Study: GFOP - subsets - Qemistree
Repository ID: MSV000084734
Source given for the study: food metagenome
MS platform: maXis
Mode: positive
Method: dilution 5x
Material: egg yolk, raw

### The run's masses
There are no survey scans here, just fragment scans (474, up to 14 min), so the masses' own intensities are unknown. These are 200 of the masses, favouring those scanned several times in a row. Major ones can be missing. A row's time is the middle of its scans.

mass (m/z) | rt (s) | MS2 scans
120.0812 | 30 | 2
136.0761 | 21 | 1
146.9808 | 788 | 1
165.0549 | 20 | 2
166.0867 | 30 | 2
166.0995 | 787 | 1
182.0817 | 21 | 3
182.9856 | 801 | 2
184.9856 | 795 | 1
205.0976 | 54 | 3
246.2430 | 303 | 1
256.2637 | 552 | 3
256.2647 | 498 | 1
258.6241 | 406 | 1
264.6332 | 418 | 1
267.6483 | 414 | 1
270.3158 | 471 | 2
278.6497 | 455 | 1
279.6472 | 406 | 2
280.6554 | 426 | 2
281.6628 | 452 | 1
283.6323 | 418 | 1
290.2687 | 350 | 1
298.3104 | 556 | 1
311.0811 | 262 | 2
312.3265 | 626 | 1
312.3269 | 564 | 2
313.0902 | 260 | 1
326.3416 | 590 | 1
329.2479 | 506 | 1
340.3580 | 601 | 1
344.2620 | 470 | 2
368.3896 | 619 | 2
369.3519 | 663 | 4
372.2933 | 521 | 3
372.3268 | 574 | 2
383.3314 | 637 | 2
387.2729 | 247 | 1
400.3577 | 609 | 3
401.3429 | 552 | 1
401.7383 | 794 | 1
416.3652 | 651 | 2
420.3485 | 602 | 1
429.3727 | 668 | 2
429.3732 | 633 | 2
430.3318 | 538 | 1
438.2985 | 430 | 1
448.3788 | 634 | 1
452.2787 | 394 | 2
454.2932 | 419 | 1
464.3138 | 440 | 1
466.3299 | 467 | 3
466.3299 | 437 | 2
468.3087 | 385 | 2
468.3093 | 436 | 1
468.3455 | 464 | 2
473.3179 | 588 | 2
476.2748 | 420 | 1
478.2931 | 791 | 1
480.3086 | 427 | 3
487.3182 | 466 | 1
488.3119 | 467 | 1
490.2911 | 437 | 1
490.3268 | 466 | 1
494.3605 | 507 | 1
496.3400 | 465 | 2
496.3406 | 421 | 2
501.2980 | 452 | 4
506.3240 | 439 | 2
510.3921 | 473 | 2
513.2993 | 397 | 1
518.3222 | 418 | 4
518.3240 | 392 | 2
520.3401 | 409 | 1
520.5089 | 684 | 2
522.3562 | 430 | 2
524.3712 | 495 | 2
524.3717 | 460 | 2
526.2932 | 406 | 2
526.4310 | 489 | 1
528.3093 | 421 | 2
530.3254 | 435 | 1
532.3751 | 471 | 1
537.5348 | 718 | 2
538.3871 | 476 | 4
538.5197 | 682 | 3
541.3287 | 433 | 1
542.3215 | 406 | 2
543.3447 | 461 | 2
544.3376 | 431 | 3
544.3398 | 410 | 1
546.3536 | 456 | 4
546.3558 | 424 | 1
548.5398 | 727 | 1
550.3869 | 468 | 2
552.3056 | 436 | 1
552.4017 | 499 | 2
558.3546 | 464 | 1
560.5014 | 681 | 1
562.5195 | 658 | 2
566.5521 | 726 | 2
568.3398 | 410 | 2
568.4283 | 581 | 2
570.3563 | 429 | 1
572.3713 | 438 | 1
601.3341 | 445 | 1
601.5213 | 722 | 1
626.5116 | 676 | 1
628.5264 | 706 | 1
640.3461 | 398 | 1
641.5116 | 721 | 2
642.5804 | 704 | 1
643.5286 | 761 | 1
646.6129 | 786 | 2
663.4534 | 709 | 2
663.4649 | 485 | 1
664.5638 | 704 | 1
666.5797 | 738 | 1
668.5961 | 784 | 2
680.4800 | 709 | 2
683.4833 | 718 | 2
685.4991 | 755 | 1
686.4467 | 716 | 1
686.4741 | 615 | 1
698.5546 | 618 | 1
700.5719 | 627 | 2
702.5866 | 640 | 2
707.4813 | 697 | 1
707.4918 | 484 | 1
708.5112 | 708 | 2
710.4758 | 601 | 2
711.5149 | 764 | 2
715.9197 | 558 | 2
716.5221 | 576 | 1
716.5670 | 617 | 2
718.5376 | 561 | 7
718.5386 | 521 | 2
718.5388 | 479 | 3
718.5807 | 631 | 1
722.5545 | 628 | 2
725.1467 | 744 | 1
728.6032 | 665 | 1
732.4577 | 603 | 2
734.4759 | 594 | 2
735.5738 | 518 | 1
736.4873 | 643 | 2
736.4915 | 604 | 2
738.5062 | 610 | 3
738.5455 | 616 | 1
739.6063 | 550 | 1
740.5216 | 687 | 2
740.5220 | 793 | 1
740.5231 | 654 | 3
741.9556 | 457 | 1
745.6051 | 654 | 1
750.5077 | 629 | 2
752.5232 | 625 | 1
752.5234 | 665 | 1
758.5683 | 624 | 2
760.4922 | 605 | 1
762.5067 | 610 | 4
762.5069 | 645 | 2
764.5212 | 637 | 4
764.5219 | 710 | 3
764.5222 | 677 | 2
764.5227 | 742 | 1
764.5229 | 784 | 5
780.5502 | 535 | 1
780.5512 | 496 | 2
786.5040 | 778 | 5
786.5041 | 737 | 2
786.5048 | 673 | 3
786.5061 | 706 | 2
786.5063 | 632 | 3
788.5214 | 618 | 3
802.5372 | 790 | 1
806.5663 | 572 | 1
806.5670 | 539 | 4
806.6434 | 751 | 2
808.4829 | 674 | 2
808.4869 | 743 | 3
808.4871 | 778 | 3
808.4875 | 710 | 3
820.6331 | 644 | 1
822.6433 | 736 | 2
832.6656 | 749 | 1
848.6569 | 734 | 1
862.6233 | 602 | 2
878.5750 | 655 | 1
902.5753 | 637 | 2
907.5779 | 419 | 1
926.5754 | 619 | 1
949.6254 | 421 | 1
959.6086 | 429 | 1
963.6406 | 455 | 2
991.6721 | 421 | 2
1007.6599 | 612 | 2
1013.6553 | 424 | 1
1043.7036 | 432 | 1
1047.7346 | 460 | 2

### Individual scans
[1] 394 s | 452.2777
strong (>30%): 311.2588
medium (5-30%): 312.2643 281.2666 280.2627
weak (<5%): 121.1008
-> LPE 16:1, C21H42NO7P, [M+H]+; lysophosphatidylethanolamine by its class-specific fragments.
Assigned peaks: 121.1008 C9H13+; 311.2588 C19H35O3+

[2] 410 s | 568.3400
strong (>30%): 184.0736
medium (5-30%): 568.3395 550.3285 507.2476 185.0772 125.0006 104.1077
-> Lipid: LPC 22:6 (C30H50NO7P, [M+H]+).
Assigned peaks: 104.1077 C5H14NO+; 125.0006 C2H6O4P+; 184.0736 C5H15NO4P+; 550.3285 C30H49NO6P+ loss of H2O; 568.3395 C30H51NO7P+ (precursor)

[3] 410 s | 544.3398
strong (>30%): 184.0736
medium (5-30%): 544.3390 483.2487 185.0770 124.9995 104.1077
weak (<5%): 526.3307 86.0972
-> Probably LPC 20:4, C28H50NO7P, as [M+H]+. Confidence 0.89.
Assigned peaks: 86.0972 C5H12N+; 104.1077 C5H14NO+; 124.9995 C2H6O4P+; 184.0736 C5H15NO4P+; 526.3307 C28H49NO6P+ loss of H2O; 544.3390 C28H51NO7P+ (precursor)

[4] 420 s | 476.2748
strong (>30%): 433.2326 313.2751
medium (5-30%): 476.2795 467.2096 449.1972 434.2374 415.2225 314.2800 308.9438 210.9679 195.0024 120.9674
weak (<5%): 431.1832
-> Tentatively the lipid LPE 16:0 (C21H44NO7P, [M+Na]+). Confidence 0.59.
Assigned peaks: 195.0024 C3H9NaO6P+; 313.2751 C19H37O3+; 415.2225 C19H37NaO6P+ loss of C2H7NO; 433.2326 C19H39NaO7P+ loss of C2H5N; 476.2795 C21H44NNaO7P+ (precursor)

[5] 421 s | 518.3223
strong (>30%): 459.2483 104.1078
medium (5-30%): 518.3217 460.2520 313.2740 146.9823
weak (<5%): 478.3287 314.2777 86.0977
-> Tentative: LPC 16:0 (C24H50NO7P, [M+Na]+). Class: lysophosphatidylcholine.
Assigned peaks: 104.1078 C5H14NO+; 146.9823 C2H5NaO4P+; 313.2740 C19H37O3+; 459.2483 C21H41NaO7P+ loss of C3H9N

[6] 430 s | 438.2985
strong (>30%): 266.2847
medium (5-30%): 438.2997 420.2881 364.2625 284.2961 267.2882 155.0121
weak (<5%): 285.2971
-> C21H44NO6P, [M+H]+: LPE O-16:1 or an isomer (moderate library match). Compound class: ether lysophosphatidylethanolamine.
Assigned peaks: 266.2847 C18H36N+; 284.2961 C18H38NO+; 364.2625 C18H39NO4P+ loss of C3H6O2; 420.2881 C21H43NO5P+ loss of H2O; 438.2997 C21H45NO6P+ (precursor)

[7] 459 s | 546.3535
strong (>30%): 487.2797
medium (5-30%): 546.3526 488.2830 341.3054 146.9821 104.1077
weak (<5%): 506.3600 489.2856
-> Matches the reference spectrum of LPC 18:0: C26H54NO7P, ion [M+Na]+. Class: lysophosphatidylcholine.
Assigned peaks: 104.1077 C5H14NO+; 146.9821 C2H5NaO4P+; 341.3054 C21H41O3+; 487.2797 C23H45NaO7P+ loss of C3H9N

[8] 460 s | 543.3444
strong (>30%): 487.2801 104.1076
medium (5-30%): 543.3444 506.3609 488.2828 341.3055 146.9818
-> Tentatively the lipid LPS 18:0 (C24H48NO9P, [M+NH4]+). This ion alone may not settle the call. Confidence 0.69.
Assigned peaks: 104.1076 C5H14NO+; 341.3055 C21H41O3+; 487.2801 C20H44N2O9P+ loss of C4H8; 543.3444 C24H52N2O9P+ (precursor)

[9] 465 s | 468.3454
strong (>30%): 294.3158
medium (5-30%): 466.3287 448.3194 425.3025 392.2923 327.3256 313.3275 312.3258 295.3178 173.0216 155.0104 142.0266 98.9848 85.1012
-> Probably LPE O-18:0, C23H50NO6P, as [M+H]+. Confidence 0.86.
Assigned peaks: 85.1012 C6H13+; 98.9848 H4O4P+; 142.0266 C2H9NO4P+; 155.0104 C3H8O5P+; 173.0216 C3H10O6P+; 294.3158 C20H40N+; 312.3258 C20H42NO+; 327.3256 C21H43O2+; 392.2923 C20H43NO4P+ loss of C3H8O2; 425.3025 C21H46O6P+ loss of C2H5N

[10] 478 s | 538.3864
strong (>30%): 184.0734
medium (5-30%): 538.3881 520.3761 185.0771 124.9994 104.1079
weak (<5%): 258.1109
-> [M+H]+ of LPC 19:0, C27H56NO7P (rule-based lipid annotation).
Assigned peaks: 104.1079 C5H14NO+; 124.9994 C2H6O4P+; 184.0734 C5H15NO4P+; 258.1109 C8H21NO6P+; 520.3761 C27H55NO6P+ loss of H2O; 538.3881 C27H57NO7P+ (precursor)

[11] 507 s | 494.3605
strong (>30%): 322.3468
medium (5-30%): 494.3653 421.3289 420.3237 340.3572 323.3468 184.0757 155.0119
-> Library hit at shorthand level: LPE O-20:1 | C25H52NO6P | [M+H]+. Compound class: ether lysophosphatidylethanolamine.
Assigned peaks: 322.3468 C22H44N+; 340.3572 C22H46NO+; 420.3237 C22H47NO4P+ loss of C3H6O2; 494.3653 C25H53NO6P+ (precursor)

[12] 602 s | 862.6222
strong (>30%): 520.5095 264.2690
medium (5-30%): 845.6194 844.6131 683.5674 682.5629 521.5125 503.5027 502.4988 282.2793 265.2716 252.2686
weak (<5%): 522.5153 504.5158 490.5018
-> Lipid Hex2Cer 18:1;O2/16:0 (C46H87NO13, [M+H]+), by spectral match. Double-bond positions are not determined. Class: dihexosylceramide.
Assigned peaks: 252.2686 C17H34N+; 264.2690 C18H34N+; 282.2793 C18H36NO+; 490.5018 C33H64NO+; 502.4988 C34H64NO+; 504.5158 C34H66NO+; 520.5095 C34H66NO2+; 682.5629 C40H76NO7+; 844.6131 C46H86NO12+ loss of H2O

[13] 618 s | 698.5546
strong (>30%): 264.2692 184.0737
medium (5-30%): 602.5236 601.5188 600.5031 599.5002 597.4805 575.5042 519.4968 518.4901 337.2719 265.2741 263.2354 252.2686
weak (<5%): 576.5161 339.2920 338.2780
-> Fragments are those of a hexosylceramide. Mass fits HexCer 18:1;O2/16:1, C40H75NO8, as [M+H]+.
Assigned peaks: 252.2686 C17H34N+; 264.2692 C18H34N+; 339.2920 C21H39O3+; 575.5042 C37H67O4+; 601.5188 C39H69O4+

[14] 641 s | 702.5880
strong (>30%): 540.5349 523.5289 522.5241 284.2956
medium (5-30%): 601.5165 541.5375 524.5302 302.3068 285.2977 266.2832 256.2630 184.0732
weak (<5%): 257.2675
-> C40H79NO8, [M+H]+: HexCer 34:0;O2 or an isomer (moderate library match). Only the total of carbons and double bonds is known. Belongs to hexosylceramide.
Assigned peaks: 256.2630 C16H34NO+; 284.2956 C18H38NO+; 302.3068 C18H40NO2+; 522.5241 C34H68NO2+

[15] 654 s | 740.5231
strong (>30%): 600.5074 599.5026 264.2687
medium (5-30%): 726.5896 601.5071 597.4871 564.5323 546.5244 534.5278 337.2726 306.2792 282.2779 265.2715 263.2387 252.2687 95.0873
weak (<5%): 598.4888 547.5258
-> Fragments are those of a phosphatidylethanolamine. Mass fits PE 36:4, C41H74NO8P, as [M+H]+.
Assigned peaks: 252.2687 C17H34N+; 263.2387 C18H31O+; 264.2687 C18H34N+; 306.2792 C20H36NO+; 534.5278 C35H68NO2+; 546.5244 C36H68NO2+; 599.5026 C39H67O4+

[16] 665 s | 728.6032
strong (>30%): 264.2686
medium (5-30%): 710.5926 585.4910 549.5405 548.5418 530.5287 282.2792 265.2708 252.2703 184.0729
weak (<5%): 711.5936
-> The fragments point to hexosylceramide: HexCer 18:1;O2/18:0, C42H81NO8, [M+H]+. Double-bond positions are not determined.
Assigned peaks: 252.2703 C17H34N+; 264.2686 C18H34N+; 282.2792 C18H36NO+; 530.5287 C36H68NO+; 548.5418 C36H70NO2+; 549.5405 C40H69+; 710.5926 C42H80NO7+ loss of H2O

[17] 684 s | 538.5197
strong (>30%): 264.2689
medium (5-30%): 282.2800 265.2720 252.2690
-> Fragments are those of a ceramide. Mass fits Cer 18:1;O2/16:0, C34H67NO3, as [M+H]+.
Assigned peaks: 252.2690 C17H34N+; 264.2689 C18H34N+; 282.2800 C18H36NO+

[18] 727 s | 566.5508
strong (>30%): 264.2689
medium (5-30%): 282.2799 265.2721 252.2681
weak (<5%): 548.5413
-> [M+H]+ of Cer 18:1;O2/18:0, C36H71NO3 (rule-based lipid annotation).
Assigned peaks: 252.2681 C17H34N+; 264.2689 C18H34N+; 282.2799 C18H36NO+; 548.5413 C36H70NO2+ loss of H2O

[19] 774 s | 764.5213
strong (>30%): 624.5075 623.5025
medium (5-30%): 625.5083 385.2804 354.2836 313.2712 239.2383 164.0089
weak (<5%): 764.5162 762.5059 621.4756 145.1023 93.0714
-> Level 3: PE 38:6 | C43H74NO8P | [M+H]+.
Assigned peaks: 145.1023 C11H13+; 239.2383 C16H31O+; 764.5162 C43H75NO8P+ (precursor)

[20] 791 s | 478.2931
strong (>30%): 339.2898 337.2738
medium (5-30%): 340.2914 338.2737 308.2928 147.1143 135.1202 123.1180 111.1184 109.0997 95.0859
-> Fragments are those of a lysophosphatidylethanolamine. Mass fits LPE 18:2, C23H44NO7P, as [M+H]+.
Assigned peaks: 95.0859 C7H11+; 123.1180 C9H15+; 337.2738 C21H37O3+; 339.2898 C21H39O3+

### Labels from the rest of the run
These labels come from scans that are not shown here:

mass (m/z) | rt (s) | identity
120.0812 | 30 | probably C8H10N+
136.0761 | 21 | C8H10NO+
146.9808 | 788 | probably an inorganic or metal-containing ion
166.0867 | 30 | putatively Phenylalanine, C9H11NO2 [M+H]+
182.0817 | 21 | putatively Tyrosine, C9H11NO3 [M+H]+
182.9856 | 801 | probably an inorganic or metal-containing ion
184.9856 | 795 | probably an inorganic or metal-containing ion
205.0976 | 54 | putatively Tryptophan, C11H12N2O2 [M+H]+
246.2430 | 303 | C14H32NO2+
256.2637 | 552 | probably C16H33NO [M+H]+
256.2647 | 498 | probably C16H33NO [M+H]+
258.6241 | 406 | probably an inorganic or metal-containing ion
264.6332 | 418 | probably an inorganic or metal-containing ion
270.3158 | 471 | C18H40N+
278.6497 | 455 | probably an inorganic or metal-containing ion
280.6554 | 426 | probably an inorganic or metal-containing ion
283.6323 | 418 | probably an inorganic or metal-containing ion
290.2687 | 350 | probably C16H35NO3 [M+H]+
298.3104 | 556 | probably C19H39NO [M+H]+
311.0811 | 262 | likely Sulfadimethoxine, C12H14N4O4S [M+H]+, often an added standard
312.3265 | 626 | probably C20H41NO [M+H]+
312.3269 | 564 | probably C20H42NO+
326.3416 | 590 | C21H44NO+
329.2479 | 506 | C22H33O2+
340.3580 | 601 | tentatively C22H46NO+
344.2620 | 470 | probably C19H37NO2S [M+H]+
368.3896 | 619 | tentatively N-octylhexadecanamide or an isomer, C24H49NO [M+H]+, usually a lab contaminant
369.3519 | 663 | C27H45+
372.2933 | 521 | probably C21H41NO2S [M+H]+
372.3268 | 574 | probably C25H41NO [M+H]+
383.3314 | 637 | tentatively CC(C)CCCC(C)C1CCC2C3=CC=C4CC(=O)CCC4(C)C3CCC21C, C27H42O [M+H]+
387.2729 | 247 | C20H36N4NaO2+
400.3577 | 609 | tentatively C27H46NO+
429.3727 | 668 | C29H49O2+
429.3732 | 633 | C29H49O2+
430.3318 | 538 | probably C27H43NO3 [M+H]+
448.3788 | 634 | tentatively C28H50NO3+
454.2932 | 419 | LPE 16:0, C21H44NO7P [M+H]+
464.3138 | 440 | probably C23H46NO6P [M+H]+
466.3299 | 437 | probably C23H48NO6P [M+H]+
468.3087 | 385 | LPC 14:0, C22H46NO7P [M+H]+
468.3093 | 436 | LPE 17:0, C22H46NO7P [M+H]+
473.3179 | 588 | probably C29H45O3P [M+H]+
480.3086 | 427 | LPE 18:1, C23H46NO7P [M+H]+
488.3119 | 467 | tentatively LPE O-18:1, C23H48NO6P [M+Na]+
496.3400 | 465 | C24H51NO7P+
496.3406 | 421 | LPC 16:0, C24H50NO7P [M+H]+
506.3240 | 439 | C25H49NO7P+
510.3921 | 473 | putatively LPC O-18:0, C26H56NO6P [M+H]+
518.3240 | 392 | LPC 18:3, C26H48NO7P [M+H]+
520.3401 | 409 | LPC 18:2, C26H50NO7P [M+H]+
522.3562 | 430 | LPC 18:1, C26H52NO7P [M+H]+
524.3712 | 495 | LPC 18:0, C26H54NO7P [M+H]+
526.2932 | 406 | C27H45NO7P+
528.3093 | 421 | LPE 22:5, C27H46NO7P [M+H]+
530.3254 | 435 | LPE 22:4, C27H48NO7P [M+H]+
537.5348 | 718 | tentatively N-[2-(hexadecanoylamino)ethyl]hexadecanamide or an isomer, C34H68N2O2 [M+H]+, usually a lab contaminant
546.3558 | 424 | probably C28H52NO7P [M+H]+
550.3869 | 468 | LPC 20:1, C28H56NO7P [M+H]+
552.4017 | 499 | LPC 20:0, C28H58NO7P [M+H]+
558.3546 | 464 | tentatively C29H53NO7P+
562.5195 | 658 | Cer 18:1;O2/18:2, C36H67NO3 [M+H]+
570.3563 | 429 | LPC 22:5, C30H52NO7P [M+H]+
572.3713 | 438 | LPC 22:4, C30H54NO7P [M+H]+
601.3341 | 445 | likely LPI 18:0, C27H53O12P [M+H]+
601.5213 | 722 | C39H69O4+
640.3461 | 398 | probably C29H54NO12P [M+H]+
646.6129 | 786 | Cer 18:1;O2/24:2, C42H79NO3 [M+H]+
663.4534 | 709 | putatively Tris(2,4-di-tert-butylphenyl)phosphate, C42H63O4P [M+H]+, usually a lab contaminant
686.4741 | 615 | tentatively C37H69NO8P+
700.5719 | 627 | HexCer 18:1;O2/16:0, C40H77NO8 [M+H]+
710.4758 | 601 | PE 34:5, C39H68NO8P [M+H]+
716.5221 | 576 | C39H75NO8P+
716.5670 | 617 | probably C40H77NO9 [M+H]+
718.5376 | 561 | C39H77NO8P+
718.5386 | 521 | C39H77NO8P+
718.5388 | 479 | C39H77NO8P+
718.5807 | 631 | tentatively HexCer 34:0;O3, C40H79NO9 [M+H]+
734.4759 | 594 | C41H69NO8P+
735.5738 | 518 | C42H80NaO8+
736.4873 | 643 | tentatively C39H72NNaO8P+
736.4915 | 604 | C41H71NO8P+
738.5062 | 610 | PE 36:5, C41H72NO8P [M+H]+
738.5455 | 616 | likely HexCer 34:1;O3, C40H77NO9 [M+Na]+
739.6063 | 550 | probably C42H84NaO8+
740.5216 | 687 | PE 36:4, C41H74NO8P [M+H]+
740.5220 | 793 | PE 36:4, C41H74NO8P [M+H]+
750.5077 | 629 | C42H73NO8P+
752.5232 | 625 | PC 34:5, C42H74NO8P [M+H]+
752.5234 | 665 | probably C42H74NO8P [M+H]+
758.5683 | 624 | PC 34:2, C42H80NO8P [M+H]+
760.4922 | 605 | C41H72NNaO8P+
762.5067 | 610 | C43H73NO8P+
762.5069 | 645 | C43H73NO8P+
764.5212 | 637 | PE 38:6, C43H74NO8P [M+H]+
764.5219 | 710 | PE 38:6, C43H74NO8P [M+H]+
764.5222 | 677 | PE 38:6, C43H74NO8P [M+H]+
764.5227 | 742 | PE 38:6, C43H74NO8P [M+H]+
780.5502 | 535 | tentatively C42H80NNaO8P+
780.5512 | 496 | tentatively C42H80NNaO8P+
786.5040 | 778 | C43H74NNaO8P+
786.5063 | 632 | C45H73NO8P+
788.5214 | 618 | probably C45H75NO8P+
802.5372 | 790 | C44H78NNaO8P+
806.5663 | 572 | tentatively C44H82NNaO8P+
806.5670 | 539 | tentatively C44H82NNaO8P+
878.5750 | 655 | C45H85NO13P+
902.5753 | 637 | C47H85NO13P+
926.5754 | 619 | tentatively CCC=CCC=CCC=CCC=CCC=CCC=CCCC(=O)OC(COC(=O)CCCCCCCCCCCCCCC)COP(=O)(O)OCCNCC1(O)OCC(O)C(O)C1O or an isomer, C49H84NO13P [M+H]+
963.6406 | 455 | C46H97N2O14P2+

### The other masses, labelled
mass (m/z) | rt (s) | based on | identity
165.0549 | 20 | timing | probably [M+H-NH3]+ of the molecule that gives 182.0817 (putatively Tyrosine)
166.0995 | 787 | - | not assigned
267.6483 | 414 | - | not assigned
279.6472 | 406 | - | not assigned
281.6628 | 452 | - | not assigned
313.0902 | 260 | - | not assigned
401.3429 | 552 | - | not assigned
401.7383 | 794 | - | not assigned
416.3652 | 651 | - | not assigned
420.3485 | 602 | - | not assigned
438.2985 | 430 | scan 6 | tentatively LPE O-16:1 or an isomer, C21H44NO6P [M+H]+
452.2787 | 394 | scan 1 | LPE 16:1, C21H42NO7P [M+H]+
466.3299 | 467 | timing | probably [M+H]+ of the molecule that gives 488.3119 (tentatively LPE O-18:1)
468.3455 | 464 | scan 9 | likely LPE O-18:0, C23H50NO6P [M+H]+
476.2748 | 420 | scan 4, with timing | probably [M+Na]+ of the molecule that gives 454.2932 (LPE 16:0)
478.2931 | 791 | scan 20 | LPE 18:2, C23H44NO7P [M+H]+
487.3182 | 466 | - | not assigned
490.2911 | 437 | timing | probably [M+Na]+ of the molecule that gives 468.3093 (LPE 17:0)
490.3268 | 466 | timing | probably [M+Na]+ of the molecule that gives 468.3455 (likely LPE O-18:0)
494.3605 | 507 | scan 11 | putatively LPE O-20:1, C25H52NO6P [M+H]+
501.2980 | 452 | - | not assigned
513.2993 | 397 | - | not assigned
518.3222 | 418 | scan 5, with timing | probably [M+Na]+ of the molecule that gives 496.3406 (LPC 16:0)
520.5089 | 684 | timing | probably [M+H-H2O]+ of the molecule that gives 538.5197 (Cer 18:1;O2/16:0)
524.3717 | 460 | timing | probably [M+H]+ of the molecule that gives 546.3536 (putatively LPC 18:0)
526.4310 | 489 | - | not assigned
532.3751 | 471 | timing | probably [M+Na]+ of the molecule that gives 510.3921 (putatively LPC O-18:0)
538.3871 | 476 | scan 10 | LPC 19:0, C27H56NO7P [M+H]+
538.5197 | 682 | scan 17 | Cer 18:1;O2/16:0, C34H67NO3 [M+H]+
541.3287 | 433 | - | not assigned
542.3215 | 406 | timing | probably [M+Na]+ of the molecule that gives 520.3401 (LPC 18:2)
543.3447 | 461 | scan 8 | tentatively LPS 18:0, C24H48NO9P [M+NH4]+
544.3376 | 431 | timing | probably [M+Na]+ of the molecule that gives 522.3562 (LPC 18:1)
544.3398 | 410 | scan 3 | likely LPC 20:4, C28H50NO7P [M+H]+
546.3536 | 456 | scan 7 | putatively LPC 18:0, C26H54NO7P [M+Na]+
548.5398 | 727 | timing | probably [M+H-H2O]+ of the molecule that gives 566.5521 (Cer 18:1;O2/18:0)
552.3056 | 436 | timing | probably [M+Na]+ of the molecule that gives 530.3254 (LPE 22:4)
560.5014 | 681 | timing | probably [M+Na]+ of the molecule that gives 538.5197 (Cer 18:1;O2/16:0)
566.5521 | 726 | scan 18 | Cer 18:1;O2/18:0, C36H71NO3 [M+H]+
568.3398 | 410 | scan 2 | LPC 22:6, C30H50NO7P [M+H]+
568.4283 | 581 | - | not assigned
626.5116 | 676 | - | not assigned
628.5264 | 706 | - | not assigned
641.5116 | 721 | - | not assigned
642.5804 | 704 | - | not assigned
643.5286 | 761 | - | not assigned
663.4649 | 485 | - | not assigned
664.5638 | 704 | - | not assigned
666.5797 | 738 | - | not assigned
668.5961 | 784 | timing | probably [M+Na]+ of the molecule that gives 646.6129 (Cer 18:1;O2/24:2)
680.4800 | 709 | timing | probably [M+NH4]+ of the molecule that gives 663.4534 (putatively Tris(2,4-di-tert-butylphenyl)phosphate), usually a lab contaminant
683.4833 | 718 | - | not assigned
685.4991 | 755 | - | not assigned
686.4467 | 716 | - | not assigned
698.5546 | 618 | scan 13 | HexCer 18:1;O2/16:1, C40H75NO8 [M+H]+
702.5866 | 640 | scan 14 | tentatively HexCer 34:0;O2 or an isomer, C40H79NO8 [M+H]+
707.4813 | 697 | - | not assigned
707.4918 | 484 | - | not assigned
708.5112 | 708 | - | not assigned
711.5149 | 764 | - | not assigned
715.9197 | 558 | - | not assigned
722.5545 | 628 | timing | probably [M+Na]+ of the molecule that gives 700.5719 (HexCer 18:1;O2/16:0)
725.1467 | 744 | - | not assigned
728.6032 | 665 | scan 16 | HexCer 18:1;O2/18:0, C42H81NO8 [M+H]+
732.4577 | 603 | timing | probably [M+Na]+ of the molecule that gives 710.4758 (PE 34:5)
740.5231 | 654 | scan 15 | PE 36:4, C41H74NO8P [M+H]+
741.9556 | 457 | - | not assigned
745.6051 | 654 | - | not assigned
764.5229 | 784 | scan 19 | PE 38:6, C43H74NO8P [M+H]+
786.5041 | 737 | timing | probably [M+Na]+ of the molecule that gives 764.5227 (PE 38:6)
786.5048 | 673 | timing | probably [M+Na]+ of the molecule that gives 764.5222 (PE 38:6)
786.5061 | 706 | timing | probably [M+Na]+ of the molecule that gives 764.5219 (PE 38:6)
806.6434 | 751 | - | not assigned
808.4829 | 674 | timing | probably [M+2Na-H]+ of the molecule that gives 764.5222 (PE 38:6)
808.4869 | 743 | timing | probably [M+2Na-H]+ of the molecule that gives 764.5227 (PE 38:6)
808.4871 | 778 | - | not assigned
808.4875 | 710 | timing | probably [M+2Na-H]+ of the molecule that gives 764.5219 (PE 38:6)
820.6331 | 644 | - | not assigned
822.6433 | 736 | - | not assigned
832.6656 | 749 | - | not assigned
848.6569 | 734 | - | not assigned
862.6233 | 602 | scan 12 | putatively Hex2Cer 18:1;O2/16:0, C46H87NO13 [M+H]+
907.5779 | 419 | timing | probably [2M+H]+ of the molecule that gives 454.2932 (LPE 16:0)
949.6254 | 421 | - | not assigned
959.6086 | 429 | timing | probably [2M+H]+ of the molecule that gives 480.3086 (LPE 18:1)
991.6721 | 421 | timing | probably [2M+H]+ of the molecule that gives 496.3406 (LPC 16:0)
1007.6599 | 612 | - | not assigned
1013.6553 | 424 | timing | probably [2M+Na]+ of the molecule that gives 496.3406 (LPC 16:0)
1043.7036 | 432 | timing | probably [2M+H]+ of the molecule that gives 522.3562 (LPC 18:1)
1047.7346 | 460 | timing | probably [2M+H]+ of the molecule that gives 546.3536 (putatively LPC 18:0)

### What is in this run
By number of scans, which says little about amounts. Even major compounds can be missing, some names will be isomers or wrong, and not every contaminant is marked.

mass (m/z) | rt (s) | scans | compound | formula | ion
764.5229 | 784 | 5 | PE 38:6 | C43H74NO8P | [M+H]+
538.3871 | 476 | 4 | LPC 19:0 | C27H56NO7P | [M+H]+
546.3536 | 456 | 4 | putatively LPC 18:0 | C26H54NO7P | [M+Na]+
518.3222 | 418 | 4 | LPC 16:0 | C24H50NO7P | probably [M+Na]+
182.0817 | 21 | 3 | putatively Tyrosine | C9H11NO3 | [M+H]+
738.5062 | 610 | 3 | PE 36:5 | C41H72NO8P | [M+H]+
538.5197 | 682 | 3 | Cer 18:1;O2/16:0 | C34H67NO3 | [M+H]+
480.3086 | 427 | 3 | LPE 18:1 | C23H46NO7P | [M+H]+
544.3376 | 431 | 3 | LPC 18:1 | C26H52NO7P | probably [M+Na]+
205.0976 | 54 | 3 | putatively Tryptophan | C11H12N2O2 | [M+H]+
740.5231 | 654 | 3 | PE 36:4 | C41H74NO8P | [M+H]+
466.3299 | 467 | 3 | tentatively LPE O-18:1 | C23H48NO6P | probably [M+H]+
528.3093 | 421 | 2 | LPE 22:5 | C27H46NO7P | [M+H]+
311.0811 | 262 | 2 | likely Sulfadimethoxine, often an added standard | C12H14N4O4S | [M+H]+
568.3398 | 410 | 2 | LPC 22:6 | C30H50NO7P | [M+H]+
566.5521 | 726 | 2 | Cer 18:1;O2/18:0 | C36H71NO3 | [M+H]+
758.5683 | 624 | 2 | PC 34:2 | C42H80NO8P | [M+H]+
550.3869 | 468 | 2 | LPC 20:1 | C28H56NO7P | [M+H]+
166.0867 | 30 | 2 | putatively Phenylalanine | C9H11NO2 | [M+H]+
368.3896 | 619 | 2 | tentatively N-octylhexadecanamide or an isomer, usually a lab contaminant | C24H49NO | [M+H]+
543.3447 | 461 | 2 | tentatively LPS 18:0 | C24H48NO9P | [M+NH4]+
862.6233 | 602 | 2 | putatively Hex2Cer 18:1;O2/16:0 | C46H87NO13 | [M+H]+
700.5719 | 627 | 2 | HexCer 18:1;O2/16:0 | C40H77NO8 | [M+H]+
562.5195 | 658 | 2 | Cer 18:1;O2/18:2 | C36H67NO3 | [M+H]+
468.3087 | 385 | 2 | LPC 14:0 | C22H46NO7P | [M+H]+
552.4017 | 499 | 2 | LPC 20:0 | C28H58NO7P | [M+H]+
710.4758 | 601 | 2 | PE 34:5 | C39H68NO8P | [M+H]+
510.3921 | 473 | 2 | putatively LPC O-18:0 | C26H56NO6P | [M+H]+
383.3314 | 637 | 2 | tentatively CC(C)CCCC(C)C1CCC2C3=CC=C4CC(=O)CCC4(C)C3CCC21C | C27H42O | [M+H]+
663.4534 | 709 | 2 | putatively Tris(2,4-di-tert-butylphenyl)phosphate, usually a lab contaminant | C42H63O4P | [M+H]+
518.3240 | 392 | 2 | LPC 18:3 | C26H48NO7P | [M+H]+
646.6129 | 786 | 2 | Cer 18:1;O2/24:2 | C42H79NO3 | [M+H]+
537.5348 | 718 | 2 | tentatively N-[2-(hexadecanoylamino)ethyl]hexadecanamide or an isomer, usually a lab contaminant | C34H68N2O2 | [M+H]+
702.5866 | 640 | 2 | tentatively HexCer 34:0;O2 or an isomer | C40H79NO8 | [M+H]+
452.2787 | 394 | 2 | LPE 16:1 | C21H42NO7P | [M+H]+
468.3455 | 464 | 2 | likely LPE O-18:0 | C23H50NO6P | [M+H]+
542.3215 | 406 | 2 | LPC 18:2 | C26H50NO7P | probably [M+Na]+
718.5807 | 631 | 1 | tentatively HexCer 34:0;O3 | C40H79NO9 | [M+H]+
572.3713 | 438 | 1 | LPC 22:4 | C30H54NO7P | [M+H]+
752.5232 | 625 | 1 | PC 34:5 | C42H74NO8P | [M+H]+
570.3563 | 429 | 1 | LPC 22:5 | C30H52NO7P | [M+H]+
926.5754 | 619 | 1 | tentatively CCC=CCC=CCC=CCC=CCC=CCC=CCCC(=O)OC(COC(=O)CCCCCCCCCCCCCCC)COP(=O)(O)OCCNCC1(O)OCC(O)C(O)C1O or an isomer | C49H84NO13P | [M+H]+
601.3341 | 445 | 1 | likely LPI 18:0 | C27H53O12P | [M+H]+
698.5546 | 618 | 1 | HexCer 18:1;O2/16:1 | C40H75NO8 | [M+H]+
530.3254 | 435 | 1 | LPE 22:4 | C27H48NO7P | [M+H]+
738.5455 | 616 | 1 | likely HexCer 34:1;O3 | C40H77NO9 | [M+Na]+
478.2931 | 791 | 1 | LPE 18:2 | C23H44NO7P | [M+H]+
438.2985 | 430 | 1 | tentatively LPE O-16:1 or an isomer | C21H44NO6P | [M+H]+
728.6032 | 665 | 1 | HexCer 18:1;O2/18:0 | C42H81NO8 | [M+H]+
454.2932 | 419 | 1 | LPE 16:0 | C21H44NO7P | [M+H]+
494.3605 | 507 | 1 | putatively LPE O-20:1 | C25H52NO6P | [M+H]+
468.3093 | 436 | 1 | LPE 17:0 | C22H46NO7P | [M+H]+
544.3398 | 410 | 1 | likely LPC 20:4 | C28H50NO7P | [M+H]+